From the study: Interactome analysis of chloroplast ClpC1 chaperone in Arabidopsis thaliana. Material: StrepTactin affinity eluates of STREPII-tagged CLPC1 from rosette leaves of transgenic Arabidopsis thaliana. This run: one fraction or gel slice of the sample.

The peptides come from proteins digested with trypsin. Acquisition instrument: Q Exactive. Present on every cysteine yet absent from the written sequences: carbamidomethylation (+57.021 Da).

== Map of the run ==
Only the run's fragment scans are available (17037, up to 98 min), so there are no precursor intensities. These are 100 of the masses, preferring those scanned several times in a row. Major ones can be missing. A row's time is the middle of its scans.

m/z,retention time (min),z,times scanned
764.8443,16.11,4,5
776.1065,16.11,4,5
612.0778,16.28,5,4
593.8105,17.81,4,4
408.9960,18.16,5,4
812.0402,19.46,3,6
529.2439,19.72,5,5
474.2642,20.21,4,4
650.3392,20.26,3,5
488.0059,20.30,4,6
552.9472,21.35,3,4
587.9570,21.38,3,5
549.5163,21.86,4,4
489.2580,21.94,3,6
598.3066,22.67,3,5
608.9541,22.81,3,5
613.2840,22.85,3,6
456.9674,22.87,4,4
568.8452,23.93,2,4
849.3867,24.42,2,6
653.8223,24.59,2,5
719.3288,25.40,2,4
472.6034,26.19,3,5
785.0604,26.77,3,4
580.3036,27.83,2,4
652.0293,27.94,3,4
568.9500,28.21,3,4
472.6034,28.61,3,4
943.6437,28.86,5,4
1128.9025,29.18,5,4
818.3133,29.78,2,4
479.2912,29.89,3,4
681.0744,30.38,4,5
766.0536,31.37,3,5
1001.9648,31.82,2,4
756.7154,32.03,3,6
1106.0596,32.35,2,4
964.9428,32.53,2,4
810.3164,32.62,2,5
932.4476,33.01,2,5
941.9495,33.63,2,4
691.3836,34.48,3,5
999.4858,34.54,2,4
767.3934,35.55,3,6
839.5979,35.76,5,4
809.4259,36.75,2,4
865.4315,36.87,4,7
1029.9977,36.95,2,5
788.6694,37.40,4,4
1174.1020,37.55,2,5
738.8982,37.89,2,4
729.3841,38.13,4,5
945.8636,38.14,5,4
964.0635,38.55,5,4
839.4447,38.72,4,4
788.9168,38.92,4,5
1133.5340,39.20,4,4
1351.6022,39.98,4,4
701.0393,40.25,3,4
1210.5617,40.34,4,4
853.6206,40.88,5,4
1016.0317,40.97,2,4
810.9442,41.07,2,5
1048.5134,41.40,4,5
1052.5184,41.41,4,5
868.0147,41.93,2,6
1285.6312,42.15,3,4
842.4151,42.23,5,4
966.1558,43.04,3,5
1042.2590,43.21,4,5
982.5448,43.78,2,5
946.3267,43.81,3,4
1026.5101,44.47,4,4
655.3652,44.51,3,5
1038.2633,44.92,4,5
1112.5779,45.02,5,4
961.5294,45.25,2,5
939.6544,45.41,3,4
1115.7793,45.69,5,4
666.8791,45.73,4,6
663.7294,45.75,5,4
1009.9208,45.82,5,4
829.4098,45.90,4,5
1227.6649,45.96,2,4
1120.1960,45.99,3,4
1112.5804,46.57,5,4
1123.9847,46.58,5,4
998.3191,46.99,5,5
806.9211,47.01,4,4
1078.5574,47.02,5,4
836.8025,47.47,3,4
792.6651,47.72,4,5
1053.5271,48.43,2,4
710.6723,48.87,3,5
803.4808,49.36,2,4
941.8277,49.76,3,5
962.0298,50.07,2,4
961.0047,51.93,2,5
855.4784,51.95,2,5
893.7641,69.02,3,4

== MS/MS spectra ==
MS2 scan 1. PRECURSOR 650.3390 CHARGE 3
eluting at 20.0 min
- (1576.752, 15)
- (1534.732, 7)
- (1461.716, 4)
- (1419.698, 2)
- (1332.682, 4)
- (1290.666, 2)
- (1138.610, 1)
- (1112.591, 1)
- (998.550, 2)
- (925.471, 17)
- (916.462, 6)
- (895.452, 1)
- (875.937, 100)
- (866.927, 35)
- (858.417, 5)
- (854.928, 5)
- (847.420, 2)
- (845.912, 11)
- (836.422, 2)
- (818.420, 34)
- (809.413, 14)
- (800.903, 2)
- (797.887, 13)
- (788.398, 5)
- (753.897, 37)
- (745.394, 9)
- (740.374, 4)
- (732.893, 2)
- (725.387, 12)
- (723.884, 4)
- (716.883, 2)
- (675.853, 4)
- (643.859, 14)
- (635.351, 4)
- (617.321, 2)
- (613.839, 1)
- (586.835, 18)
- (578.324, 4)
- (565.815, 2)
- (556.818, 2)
Peak annotations: 586.835 = y10(2+), 643.859 = y11(2+) +N, 725.387 = y12(2+) +Y, 753.897 = y13(2+) +G, 818.420 = y14(2+) +E, 875.937 = y15(2+) +D, 925.471 = y16(2+) +V, 578.324 = y10-NH3(2+), 635.351 = y11-NH3(2+), 716.883 = y12-NH3(2+), 745.394 = y13-NH3(2+), 809.413 = y14-H2O(2+), 866.927 = y15-H2O(2+), 916.462 = y16-H2O(2+), 800.903 = b15-H2O(2+)
Putative peptide: VVDEGYNPSYGARPLRR
Confidence: 0.90
Source protein: Chaperone protein ClpC1, chloroplastic (CLPC1, Q9FI56)

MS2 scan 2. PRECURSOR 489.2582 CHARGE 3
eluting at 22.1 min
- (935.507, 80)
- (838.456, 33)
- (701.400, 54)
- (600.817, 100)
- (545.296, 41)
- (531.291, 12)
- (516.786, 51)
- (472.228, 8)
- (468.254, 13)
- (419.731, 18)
Peak annotations: 531.291 = y4, 701.400 = y6 +GI, 838.456 = y7 +H, 419.731 = y7(2+), 935.507 = y8 +P, 468.254 = y8(2+), 516.786 = y9(2+) +P, 545.296 = y10(2+) +G, 600.817 = y11-NH3(2+)
Putative peptide: TFQGPPHGIQVER
Confidence: 0.99
Source protein: Ribulose bisphosphate carboxylase large chain (rbcL, O03042)

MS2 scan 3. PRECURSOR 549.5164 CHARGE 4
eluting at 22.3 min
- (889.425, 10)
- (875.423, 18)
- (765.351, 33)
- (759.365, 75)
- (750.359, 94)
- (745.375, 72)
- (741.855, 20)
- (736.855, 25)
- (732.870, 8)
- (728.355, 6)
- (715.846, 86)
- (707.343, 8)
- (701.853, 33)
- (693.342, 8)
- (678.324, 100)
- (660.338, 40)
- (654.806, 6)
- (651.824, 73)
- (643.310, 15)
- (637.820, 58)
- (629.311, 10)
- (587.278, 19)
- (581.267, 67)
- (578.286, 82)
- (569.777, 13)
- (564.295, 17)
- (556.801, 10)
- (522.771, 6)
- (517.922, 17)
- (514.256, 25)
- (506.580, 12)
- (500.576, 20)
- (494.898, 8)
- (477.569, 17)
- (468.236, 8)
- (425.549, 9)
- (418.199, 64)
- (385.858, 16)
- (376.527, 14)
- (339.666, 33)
Peak annotations: 581.267 = y5, 678.324 = y6 +P, 339.666 = y6(2+), 765.351 = y7 +S, 587.278 = b5, 514.256 = b8(2+) +RHF, 578.286 = b9(2+) +Q, 385.858 = b9(3+), 651.824 = b10(2+) +F, 715.846 = b11(2+) +Q, 477.569 = b11(3+), 759.365 = b12(2+) +S, 506.580 = b12(3+), 889.425 = b14(2+) +PY, 569.777 = b9-NH3(2+), 643.310 = b10-NH3(2+), 750.359 = b12-H2O(2+)
Putative peptide: VDRTDRHFQFQSPYEGGR
Confidence: 0.90
Source protein: Oleosin 21.2 kDa (At5g40420, Q39165)

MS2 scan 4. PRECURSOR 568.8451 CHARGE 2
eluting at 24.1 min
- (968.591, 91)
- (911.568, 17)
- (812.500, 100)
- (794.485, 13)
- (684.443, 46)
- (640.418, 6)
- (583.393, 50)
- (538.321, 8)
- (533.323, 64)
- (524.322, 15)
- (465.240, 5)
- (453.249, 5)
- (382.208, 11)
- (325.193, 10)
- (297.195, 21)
Peak annotations: 583.393 = y5, 684.443 = y6 +T, 812.500 = y7 +Q, 911.568 = y8 +V, 968.591 = y9 +G, 533.323 = y10(2+) +P, 453.249 = b5, 794.485 = y7-H2O, 524.322 = y10-H2O(2+), 382.208 = PGVQ internal
Putative peptide: APGVQTPVIVR
Confidence: 0.99
Source protein: Catalase-3 (CAT3, Q42547) (or a close relative)

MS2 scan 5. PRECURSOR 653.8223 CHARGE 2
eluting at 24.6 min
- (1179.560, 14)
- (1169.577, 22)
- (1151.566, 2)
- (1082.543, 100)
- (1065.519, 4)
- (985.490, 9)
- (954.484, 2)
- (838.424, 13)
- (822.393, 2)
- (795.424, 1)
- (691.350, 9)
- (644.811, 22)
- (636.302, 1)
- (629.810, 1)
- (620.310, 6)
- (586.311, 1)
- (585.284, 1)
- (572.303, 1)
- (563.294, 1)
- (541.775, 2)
Peak annotations: 563.294 = y4, 620.310 = y5 +G, 691.350 = y6 +A, 838.424 = y7 +F, 985.490 = y8 +F, 1082.543 = y9 +P, 541.775 = y9(2+), 1169.577 = y10 +S, 585.284 = y10(2+), 1065.519 = y9-NH3, 1151.566 = y10-H2O, 644.811 = prec-H2O(2+)
Putative peptide: HSPFFAGYRPQ
Confidence: 0.99
Source protein: Elongation factor Tu, chloroplastic (TUFA, P17745)

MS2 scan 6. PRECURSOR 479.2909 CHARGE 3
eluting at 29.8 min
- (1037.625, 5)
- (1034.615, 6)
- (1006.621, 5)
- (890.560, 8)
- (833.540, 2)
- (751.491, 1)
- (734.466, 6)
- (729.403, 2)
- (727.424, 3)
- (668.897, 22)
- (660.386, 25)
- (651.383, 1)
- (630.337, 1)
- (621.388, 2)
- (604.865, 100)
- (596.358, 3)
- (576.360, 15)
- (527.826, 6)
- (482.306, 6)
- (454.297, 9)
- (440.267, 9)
Peak annotations: 482.306 = y4, 751.491 = y6 +IR, 454.297 = y8(2+) +GV, 527.826 = y9(2+) +F, 576.360 = y10(2+) +P, 604.865 = y11(2+) +G, 668.897 = y12(2+) +Q, 621.388 = y5-NH3, 734.466 = y6-NH3, 833.540 = y7-NH3, 890.560 = y8-NH3, 1037.625 = y9-NH3, 596.358 = y11-NH3(2+), 660.386 = y12-NH3(2+)
Putative peptide: VQGPFGVIRPPLR
Confidence: 0.99
Source protein: 12S seed storage protein CRA1 (CRA1, P15455)

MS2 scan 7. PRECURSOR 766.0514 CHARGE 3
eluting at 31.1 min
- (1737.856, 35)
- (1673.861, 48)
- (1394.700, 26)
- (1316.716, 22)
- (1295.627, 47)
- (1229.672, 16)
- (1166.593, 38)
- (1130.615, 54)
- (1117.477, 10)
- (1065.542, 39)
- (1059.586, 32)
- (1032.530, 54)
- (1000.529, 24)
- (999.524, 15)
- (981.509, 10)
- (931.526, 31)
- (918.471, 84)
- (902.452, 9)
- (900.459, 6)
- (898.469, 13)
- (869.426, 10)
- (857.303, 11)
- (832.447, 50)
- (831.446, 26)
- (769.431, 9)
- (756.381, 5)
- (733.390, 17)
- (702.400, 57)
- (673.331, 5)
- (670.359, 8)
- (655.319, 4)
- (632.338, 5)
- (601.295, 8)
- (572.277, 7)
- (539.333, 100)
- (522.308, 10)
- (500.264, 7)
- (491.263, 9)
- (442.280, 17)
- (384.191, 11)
Peak annotations: 442.280 = y4, 539.333 = y5 +P, 702.400 = y6 +Y, 831.446 = y7 +E, 918.471 = y8 +S, 1065.542 = y9 +F, 1166.593 = y10 +T, 1295.627 = y11 +E, 1394.700 = y12 +V, 1737.856 = y15 +PM(ox)V, 869.426 = y15(2+), 1032.530 = y18(2+) +PTK, 902.452 = b8, 522.308 = y5-NH3, 900.459 = y8-H2O, 1673.861 = y15-CH4SO, 1000.529 = y18-CH4SO(2+), 572.277 = PM(ox)VVE internal, 670.359 = PTKPM(ox)V internal
Putative peptide: MTPTKPM(ox)VVETFSEYPPLGR
Confidence: 0.98
Source protein: Elongation factor 1-alpha 1 (A1, P0DH99)

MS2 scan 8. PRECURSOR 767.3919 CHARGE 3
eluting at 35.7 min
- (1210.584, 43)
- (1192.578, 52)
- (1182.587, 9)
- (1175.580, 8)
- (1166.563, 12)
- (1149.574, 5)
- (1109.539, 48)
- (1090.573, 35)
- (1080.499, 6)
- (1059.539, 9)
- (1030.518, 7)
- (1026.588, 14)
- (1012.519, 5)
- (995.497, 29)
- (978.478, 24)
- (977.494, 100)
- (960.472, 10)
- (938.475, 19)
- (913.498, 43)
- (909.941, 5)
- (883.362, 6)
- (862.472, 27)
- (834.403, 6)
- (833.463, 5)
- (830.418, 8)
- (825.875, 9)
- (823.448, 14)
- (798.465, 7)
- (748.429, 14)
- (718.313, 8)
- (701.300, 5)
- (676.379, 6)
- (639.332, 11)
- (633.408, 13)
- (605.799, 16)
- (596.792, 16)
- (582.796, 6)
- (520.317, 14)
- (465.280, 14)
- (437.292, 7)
Peak annotations: 520.317 = y4, 633.408 = y5 +I, 748.429 = y6 +D, 862.472 = y7 +N, 977.494 = y8 +D, 1090.573 = y9 +L, 465.280 = b4, 676.379 = b6 +PN, 823.448 = b7 +F, 938.475 = b8 +N(deam), 995.497 = b9 +G, 1109.539 = b10 +N, 1210.584 = b11 +T, 605.799 = b11(2+), 913.498 = y8-CH4SO, 960.472 = y8-NH3, 1026.588 = y9-CH4SO, 909.941 = y16-NH3(2+), 978.478 = b9-NH3, 1192.578 = b11-H2O, 596.792 = b11-H2O(2+), 825.875 = b15-NH3(2+), 1182.587 = a11
Putative peptide: IITHPNFN(deam)GNTLDNDIM(ox)LIK
Confidence: 0.99
Source protein: Trypsin (P00761, Sus scrofa), a common contaminant

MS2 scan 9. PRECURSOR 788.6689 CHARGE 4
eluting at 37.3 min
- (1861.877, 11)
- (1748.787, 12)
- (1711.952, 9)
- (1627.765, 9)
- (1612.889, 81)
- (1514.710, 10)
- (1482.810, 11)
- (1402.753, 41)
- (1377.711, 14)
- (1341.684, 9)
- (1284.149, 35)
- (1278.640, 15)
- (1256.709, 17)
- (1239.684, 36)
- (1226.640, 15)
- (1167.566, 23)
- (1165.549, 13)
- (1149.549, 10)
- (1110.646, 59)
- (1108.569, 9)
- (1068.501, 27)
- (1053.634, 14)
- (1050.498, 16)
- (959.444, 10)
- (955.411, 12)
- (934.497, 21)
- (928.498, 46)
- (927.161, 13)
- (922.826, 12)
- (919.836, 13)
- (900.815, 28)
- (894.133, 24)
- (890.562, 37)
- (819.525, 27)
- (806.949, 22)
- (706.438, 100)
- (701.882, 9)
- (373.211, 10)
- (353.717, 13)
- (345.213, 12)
Peak annotations: 706.438 = y6, 353.717 = y6(2+), 819.525 = y7 +L, 890.562 = y8 +A, 1053.634 = y9 +Y, 1110.646 = y10 +G, 1239.684 = y11 +E, 1402.753 = y12 +Y, 701.882 = y12(2+), 1612.889 = y14 +PI, 806.949 = y14(2+), 1711.952 = y15 +V, 1226.640 = y23(2+), 1284.149 = y24(2+) +D, 894.133 = y25(3+) +L, 927.161 = y26(3+) +V, 373.211 = b4, 345.213 = y6-NH3(2+)
Putative peptide: TTGIVLDSGDGVSHTVPIYEGYALPHAILR
Confidence: 0.90
Source protein: Actin-7 (ACT7, P53492) (or a close relative)

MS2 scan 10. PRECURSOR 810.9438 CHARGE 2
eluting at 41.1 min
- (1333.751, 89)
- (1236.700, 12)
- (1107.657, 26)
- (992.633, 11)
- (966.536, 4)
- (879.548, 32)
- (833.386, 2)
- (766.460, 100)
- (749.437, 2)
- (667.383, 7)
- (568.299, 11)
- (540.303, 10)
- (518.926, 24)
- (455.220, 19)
Peak annotations: 766.460 = y7, 879.548 = y8 +L, 992.633 = y9 +I, 1107.657 = y10 +D, 1236.700 = y11 +E, 1333.751 = y12 +P, 667.383 = y12(2+), 749.437 = y7-NH3, 568.299 = PEDIL internal
Putative peptide: TWPEDILPLQPVGR
Confidence: 0.90
Source protein: Catalase-2 (CAT2, P25819)

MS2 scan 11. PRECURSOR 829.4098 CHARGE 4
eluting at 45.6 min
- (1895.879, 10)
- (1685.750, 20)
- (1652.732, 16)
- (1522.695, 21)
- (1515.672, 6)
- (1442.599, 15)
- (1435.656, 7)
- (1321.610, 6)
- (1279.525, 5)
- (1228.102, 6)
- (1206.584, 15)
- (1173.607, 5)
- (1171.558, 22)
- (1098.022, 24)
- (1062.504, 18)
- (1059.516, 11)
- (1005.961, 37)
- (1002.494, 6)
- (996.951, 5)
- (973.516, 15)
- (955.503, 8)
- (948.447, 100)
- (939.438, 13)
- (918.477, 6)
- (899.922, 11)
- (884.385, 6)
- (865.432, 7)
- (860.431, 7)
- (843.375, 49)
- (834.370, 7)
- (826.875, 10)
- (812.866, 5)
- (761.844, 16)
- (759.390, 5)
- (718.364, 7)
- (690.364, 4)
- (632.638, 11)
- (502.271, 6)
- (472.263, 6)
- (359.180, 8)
Peak annotations: 718.364 = y6, 865.432 = y7 +F, 1002.494 = y8 +H, 1059.516 = y9 +G, 1206.584 = y10 +F, 1321.610 = y11 +D, 1435.656 = y12 +N, 1522.695 = y13 +S, 761.844 = y13(2+), 1685.750 = y14 +Y, 843.375 = y14(2+), 899.922 = y15(2+) +I, 1895.879 = y16 +P, 948.447 = y16(2+), 632.638 = y16(3+), 1005.961 = y17(2+) +D, 1062.504 = y18(2+) +I, 1098.022 = y19(2+) +A, 1171.558 = y20(2+) +F, 1228.102 = y21(2+) +L, 502.271 = b4, 860.431 = b7 +PFN, 973.516 = b8 +L, 834.370 = y14-H2O(2+), 939.438 = y16-H2O(2+), 996.951 = y17-H2O(2+), 955.503 = b8-H2O, 1173.607 = b10-H2O, 690.364 = PFNLFA internal
Putative peptide: TLWTPFNLFAIDPIYSNDFGHFHEAHPK
Confidence: 0.99
Source protein: Vicilin-like seed storage protein At3g22640 (PAP85, Q9LUJ7)

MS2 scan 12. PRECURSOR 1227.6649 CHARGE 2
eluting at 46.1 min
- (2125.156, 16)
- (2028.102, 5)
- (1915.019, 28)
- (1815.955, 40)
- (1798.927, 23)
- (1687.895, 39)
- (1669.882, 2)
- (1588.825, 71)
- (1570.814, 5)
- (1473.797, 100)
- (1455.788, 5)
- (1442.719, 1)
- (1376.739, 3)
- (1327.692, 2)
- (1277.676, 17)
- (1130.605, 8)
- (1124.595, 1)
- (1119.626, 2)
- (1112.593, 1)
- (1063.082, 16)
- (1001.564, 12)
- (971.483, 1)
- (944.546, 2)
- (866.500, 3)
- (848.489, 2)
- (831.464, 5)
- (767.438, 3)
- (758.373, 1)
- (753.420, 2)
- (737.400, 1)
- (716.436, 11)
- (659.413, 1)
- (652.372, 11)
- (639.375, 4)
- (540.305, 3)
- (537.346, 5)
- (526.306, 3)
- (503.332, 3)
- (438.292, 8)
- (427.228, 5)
Peak annotations: 659.413 = y7, 716.436 = y8 +G, 831.464 = y9 +D, 944.546 = y10 +L, 1001.564 = y11 +G, 1130.605 = y12 +E, 1277.676 = y13 +F, 1376.739 = y14 +V, 1473.797 = y15 +P, 737.400 = y15(2+), 1588.825 = y16 +D, 1687.895 = y17 +V, 1815.955 = y18 +Q, 1915.019 = y19 +V, 2028.102 = y20 +I, 2125.156 = y21 +P, 1063.082 = y21(2+), 1119.626 = y22(2+) +I, 540.305 = b5, 639.375 = b6 +V, 767.438 = b7 +Q, 866.500 = b8 +V, 1112.593 = y12-H2O, 1455.788 = y15-H2O, 1570.814 = y16-H2O, 1669.882 = y17-H2O, 1798.927 = y18-NH3, 848.489 = b8-H2O, 652.372 = PIVQVD internal
Putative peptide: SEIPIVQVDPVFEGLDGGVGSLVK
Confidence: 0.99
Source protein: 5'-adenylylsulfate reductase 2, chloroplastic (APR2, P92981)

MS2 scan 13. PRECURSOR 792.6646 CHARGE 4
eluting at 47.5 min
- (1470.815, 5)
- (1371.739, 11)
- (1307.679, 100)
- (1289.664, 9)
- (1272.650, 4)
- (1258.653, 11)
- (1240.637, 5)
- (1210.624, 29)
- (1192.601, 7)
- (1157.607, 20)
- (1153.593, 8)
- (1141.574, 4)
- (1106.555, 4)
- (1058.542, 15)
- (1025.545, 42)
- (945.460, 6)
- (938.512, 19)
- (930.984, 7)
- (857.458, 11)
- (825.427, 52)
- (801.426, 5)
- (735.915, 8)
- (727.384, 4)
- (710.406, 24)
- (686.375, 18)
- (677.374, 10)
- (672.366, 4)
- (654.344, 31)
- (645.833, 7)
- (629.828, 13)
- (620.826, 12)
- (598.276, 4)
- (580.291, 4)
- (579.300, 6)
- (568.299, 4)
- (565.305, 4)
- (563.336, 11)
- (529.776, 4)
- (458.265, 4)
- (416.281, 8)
Peak annotations: 563.336 = y5, 710.406 = y6 +F, 825.427 = y7 +D, 938.512 = y8 +I, 1025.545 = y9 +S, 1153.593 = y10 +Q, 1210.624 = y11 +G, 1307.679 = y12 +P, 654.344 = y12(2+), 458.265 = b4, 945.460 = b8, 1058.542 = b9 +I, 529.776 = b9(2+), 1157.607 = b10 +V, 579.300 = b10(2+), 1258.653 = b11 +T, 629.828 = b11(2+), 1371.739 = b12 +L, 686.375 = b12(2+), 1470.815 = b13 +V, 735.915 = b13(2+), 857.458 = b15(2+) +DQ, 930.984 = b16(2+) +F, 568.299 = y10-H2O(2+), 1192.601 = y11-H2O, 1289.664 = y12-H2O, 645.833 = y12-NH3(2+), 1240.637 = b11-H2O, 620.826 = b11-H2O(2+), 677.374 = b12-H2O(2+), 727.384 = b13-NH3(2+), 1106.555 = b20-H2O(2+)
Putative peptide: TDKIKDEDIVTLVDQFPGQSIDFFGALR
Confidence: 0.99
Source protein: Ribulose bisphosphate carboxylase/oxygenase activase, chloroplastic (RCA, P10896)

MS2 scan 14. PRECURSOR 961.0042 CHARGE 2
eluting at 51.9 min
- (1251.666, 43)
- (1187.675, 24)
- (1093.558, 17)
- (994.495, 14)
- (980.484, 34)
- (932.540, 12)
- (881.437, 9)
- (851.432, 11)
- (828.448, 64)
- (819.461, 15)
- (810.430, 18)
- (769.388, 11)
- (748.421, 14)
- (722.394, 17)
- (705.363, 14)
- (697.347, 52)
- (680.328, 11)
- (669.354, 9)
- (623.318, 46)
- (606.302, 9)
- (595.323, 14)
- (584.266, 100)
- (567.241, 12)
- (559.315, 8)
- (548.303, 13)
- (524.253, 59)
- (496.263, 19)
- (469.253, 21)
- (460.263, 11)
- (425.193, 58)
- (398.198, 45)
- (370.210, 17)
Peak annotations: 828.448 = y8, 524.253 = b4, 623.318 = b5 +V, 722.394 = b6 +V, 851.432 = b7 +E, 980.484 = b8 +E, 1093.558 = b9 +L, 810.430 = y8-H2O, 606.302 = b5-NH3, 705.363 = b6-NH3, 595.323 = a5, 584.266 = PSNVAD internal
Putative peptide: FYNVVVEELPSNVADLL
Confidence: 0.90
Source protein: Eukaryotic initiation factor 4A-1 (EIF4A1, P41376) (or a close relative)

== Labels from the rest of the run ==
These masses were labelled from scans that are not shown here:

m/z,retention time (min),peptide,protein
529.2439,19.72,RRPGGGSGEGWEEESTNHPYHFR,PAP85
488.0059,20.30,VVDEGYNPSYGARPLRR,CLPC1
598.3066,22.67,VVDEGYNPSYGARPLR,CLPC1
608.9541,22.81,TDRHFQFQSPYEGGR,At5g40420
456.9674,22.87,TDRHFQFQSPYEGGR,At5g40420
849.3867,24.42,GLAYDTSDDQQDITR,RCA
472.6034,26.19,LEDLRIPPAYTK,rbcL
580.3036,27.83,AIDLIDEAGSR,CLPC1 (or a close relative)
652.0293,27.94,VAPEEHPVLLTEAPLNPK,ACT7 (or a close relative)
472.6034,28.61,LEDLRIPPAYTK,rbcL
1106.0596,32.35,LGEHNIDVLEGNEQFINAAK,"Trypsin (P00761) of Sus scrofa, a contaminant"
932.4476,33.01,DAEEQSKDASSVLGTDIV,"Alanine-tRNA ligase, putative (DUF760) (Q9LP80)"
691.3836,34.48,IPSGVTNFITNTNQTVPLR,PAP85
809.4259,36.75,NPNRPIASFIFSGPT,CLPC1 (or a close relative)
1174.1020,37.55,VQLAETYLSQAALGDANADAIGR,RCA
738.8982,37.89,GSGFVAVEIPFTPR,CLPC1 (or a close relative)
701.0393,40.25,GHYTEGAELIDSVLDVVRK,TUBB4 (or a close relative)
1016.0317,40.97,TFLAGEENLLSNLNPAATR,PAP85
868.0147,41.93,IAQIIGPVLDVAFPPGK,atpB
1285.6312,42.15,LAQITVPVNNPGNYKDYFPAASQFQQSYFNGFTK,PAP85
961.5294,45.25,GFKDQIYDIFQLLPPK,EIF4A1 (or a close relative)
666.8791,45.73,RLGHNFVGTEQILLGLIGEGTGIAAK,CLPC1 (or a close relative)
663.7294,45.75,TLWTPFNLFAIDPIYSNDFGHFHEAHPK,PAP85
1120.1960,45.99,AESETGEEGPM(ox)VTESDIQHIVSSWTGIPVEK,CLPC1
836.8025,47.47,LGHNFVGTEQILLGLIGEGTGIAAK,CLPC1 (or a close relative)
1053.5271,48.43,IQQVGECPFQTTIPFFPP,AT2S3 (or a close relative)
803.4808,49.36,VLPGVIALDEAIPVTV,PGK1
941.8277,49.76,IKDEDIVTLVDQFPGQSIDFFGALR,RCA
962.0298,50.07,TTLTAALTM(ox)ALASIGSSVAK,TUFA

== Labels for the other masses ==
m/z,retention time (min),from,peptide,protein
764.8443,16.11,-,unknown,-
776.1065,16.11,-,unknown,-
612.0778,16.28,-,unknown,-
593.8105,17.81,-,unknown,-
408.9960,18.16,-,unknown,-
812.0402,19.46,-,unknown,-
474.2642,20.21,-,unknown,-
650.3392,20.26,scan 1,VVDEGYNPSYGARPLRR,CLPC1
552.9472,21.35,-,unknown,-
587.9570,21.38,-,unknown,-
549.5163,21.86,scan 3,VDRTDRHFQFQSPYEGGR,At5g40420
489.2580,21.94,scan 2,TFQGPPHGIQVER,rbcL
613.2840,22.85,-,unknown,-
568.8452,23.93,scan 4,APGVQTPVIVR,CAT3 (or a close relative)
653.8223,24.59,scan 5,HSPFFAGYRPQ,TUFA
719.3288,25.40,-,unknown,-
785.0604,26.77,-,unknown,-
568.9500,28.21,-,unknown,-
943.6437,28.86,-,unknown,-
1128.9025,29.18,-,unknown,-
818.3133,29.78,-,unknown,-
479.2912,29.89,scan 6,VQGPFGVIRPPLR,CRA1
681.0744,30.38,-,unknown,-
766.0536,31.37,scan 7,MTPTKPM(ox)VVETFSEYPPLGR,A1
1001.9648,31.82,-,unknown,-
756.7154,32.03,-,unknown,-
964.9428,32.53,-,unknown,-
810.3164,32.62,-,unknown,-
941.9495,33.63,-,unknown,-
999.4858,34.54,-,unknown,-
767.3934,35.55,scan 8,IITHPNFN(deam)GNTLDNDIM(ox)LIK,"Trypsin (P00761) of Sus scrofa, a contaminant"
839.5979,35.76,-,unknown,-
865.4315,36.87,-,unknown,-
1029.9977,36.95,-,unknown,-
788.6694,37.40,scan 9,TTGIVLDSGDGVSHTVPIYEGYALPHAILR,ACT7 (or a close relative)
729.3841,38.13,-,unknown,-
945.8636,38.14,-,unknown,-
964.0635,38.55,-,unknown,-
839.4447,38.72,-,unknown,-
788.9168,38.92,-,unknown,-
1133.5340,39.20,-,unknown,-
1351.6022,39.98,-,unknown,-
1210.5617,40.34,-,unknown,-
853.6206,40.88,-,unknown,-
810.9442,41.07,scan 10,TWPEDILPLQPVGR,CAT2
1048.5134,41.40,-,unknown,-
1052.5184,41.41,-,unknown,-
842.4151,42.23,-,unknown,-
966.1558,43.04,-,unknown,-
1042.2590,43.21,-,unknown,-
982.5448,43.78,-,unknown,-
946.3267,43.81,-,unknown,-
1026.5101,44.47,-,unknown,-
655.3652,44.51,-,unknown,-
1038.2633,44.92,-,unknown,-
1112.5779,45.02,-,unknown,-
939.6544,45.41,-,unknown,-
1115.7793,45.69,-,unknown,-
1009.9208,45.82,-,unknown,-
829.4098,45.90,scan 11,TLWTPFNLFAIDPIYSNDFGHFHEAHPK,PAP85
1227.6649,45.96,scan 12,SEIPIVQVDPVFEGLDGGVGSLVK,APR2
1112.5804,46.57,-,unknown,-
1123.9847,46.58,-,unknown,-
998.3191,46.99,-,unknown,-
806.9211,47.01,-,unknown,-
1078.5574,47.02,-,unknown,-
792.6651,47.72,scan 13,TDKIKDEDIVTLVDQFPGQSIDFFGALR,RCA
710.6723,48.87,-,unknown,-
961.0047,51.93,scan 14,FYNVVVEELPSNVADLL,EIF4A1 (or a close relative)
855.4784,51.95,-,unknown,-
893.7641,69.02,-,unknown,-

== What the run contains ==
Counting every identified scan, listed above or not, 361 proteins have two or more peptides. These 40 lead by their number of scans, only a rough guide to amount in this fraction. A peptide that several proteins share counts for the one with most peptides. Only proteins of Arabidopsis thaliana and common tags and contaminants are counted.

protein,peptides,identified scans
"Chaperone protein ClpC1, chloroplastic (CLPC1, Q9FI56)",95,653
"Trypsin (P00761, Sus scrofa), a common contaminant",26,227
"Ribulose bisphosphate carboxylase/oxygenase activase, chloroplastic (RCA, P10896)",28,128
"Elongation factor Tu, chloroplastic (TUFA, P17745)",27,115
"Vicilin-like seed storage protein At3g22640 (PAP85, Q9LUJ7)",35,96
"Ribulose bisphosphate carboxylase large chain (rbcL, O03042)",33,91
"12S seed storage protein CRC (CRC, Q96318)",31,76
"ATP synthase subunit alpha, chloroplastic (atpA, P56757)",29,64
"Elongation factor 1-alpha 1 (A1, P0DH99)",22,60
"Tubulin beta-4 chain (TUBB4, P24636)",26,59
"Polyadenylate-binding protein RBP47A (RBP47A, F4I3B3)",15,52
"Tubulin alpha-6 chain (TUBA6, P29511)",23,48
"12S seed storage protein CRA1 (CRA1, P15455)",24,47
"5'-adenylylsulfate reductase 2, chloroplastic (APR2, P92981)",21,46
"12S seed storage protein CRB (CRB, P15456)",19,46
"Eukaryotic initiation factor 4A-1 (EIF4A1, P41376)",12,43
"Actin-7 (ACT7, P53492)",12,40
"ATP synthase subunit beta, chloroplastic (atpB, P19366)",23,39
"Catalase-3 (CAT3, Q42547)",15,37
"Glutamine synthetase, chloroplastic/mitochondrial (GLN2, Q43127)",16,35
"Alanine-tRNA ligase, putative (DUF760) (At1g48450, Q9LP80)",22,34
"Beta-amylase 3, chloroplastic (BAM3, O23553)",19,33
"Biotin carboxylase, chloroplastic (CAC2, O04983)",18,33
"Oleosin 21.2 kDa (At5g40420, Q39165)",3,33
"S-adenosylmethionine synthase 4 (METK4, Q9LUT2)",18,30
"5'-adenylylsulfate reductase 1, chloroplastic (APR1, P92979)",17,30
"Late embryogenesis abundant protein 29 (LEA29, Q9LW12)",10,28
"Transketolase-1, chloroplastic (TKL-1, Q8RWV0)",17,26
"Phosphoglycerate kinase 1, chloroplastic (PGK1, Q9LD57)",15,26
"26S proteasome regulatory subunit 6B homolog (RPT3, Q9SEI4)",12,25
"Flocculation protein (DUF1296) (At3g07660, Q0WUY5)",12,24
"At4g22010 (SKS4, O65449)",14,23
"11-beta-hydroxysteroid dehydrogenase 1A (HSD1, P0DKC5)",13,23
"Glutamate--glyoxylate aminotransferase 1 (GGAT1, Q9LR30)",12,22
"Glyceraldehyde-3-phosphate dehydrogenase GAPB, chloroplastic (GAPB, P25857)",11,21
"Trigger factor-like protein TIG, Chloroplastic (TIG, Q8S9L5)",13,18
"V-type proton ATPase subunit B3 (VHA-B3, Q8W4E2) (or a close relative)",12,18
"Allene oxide synthase, chloroplastic (CYP74A, Q96242)",12,17
"Tubulin beta-5 chain (TUBB5, P29513)",9,17
"peroxidase (AT9943_LOCUS19928, A0A7G2FAV7)",13,16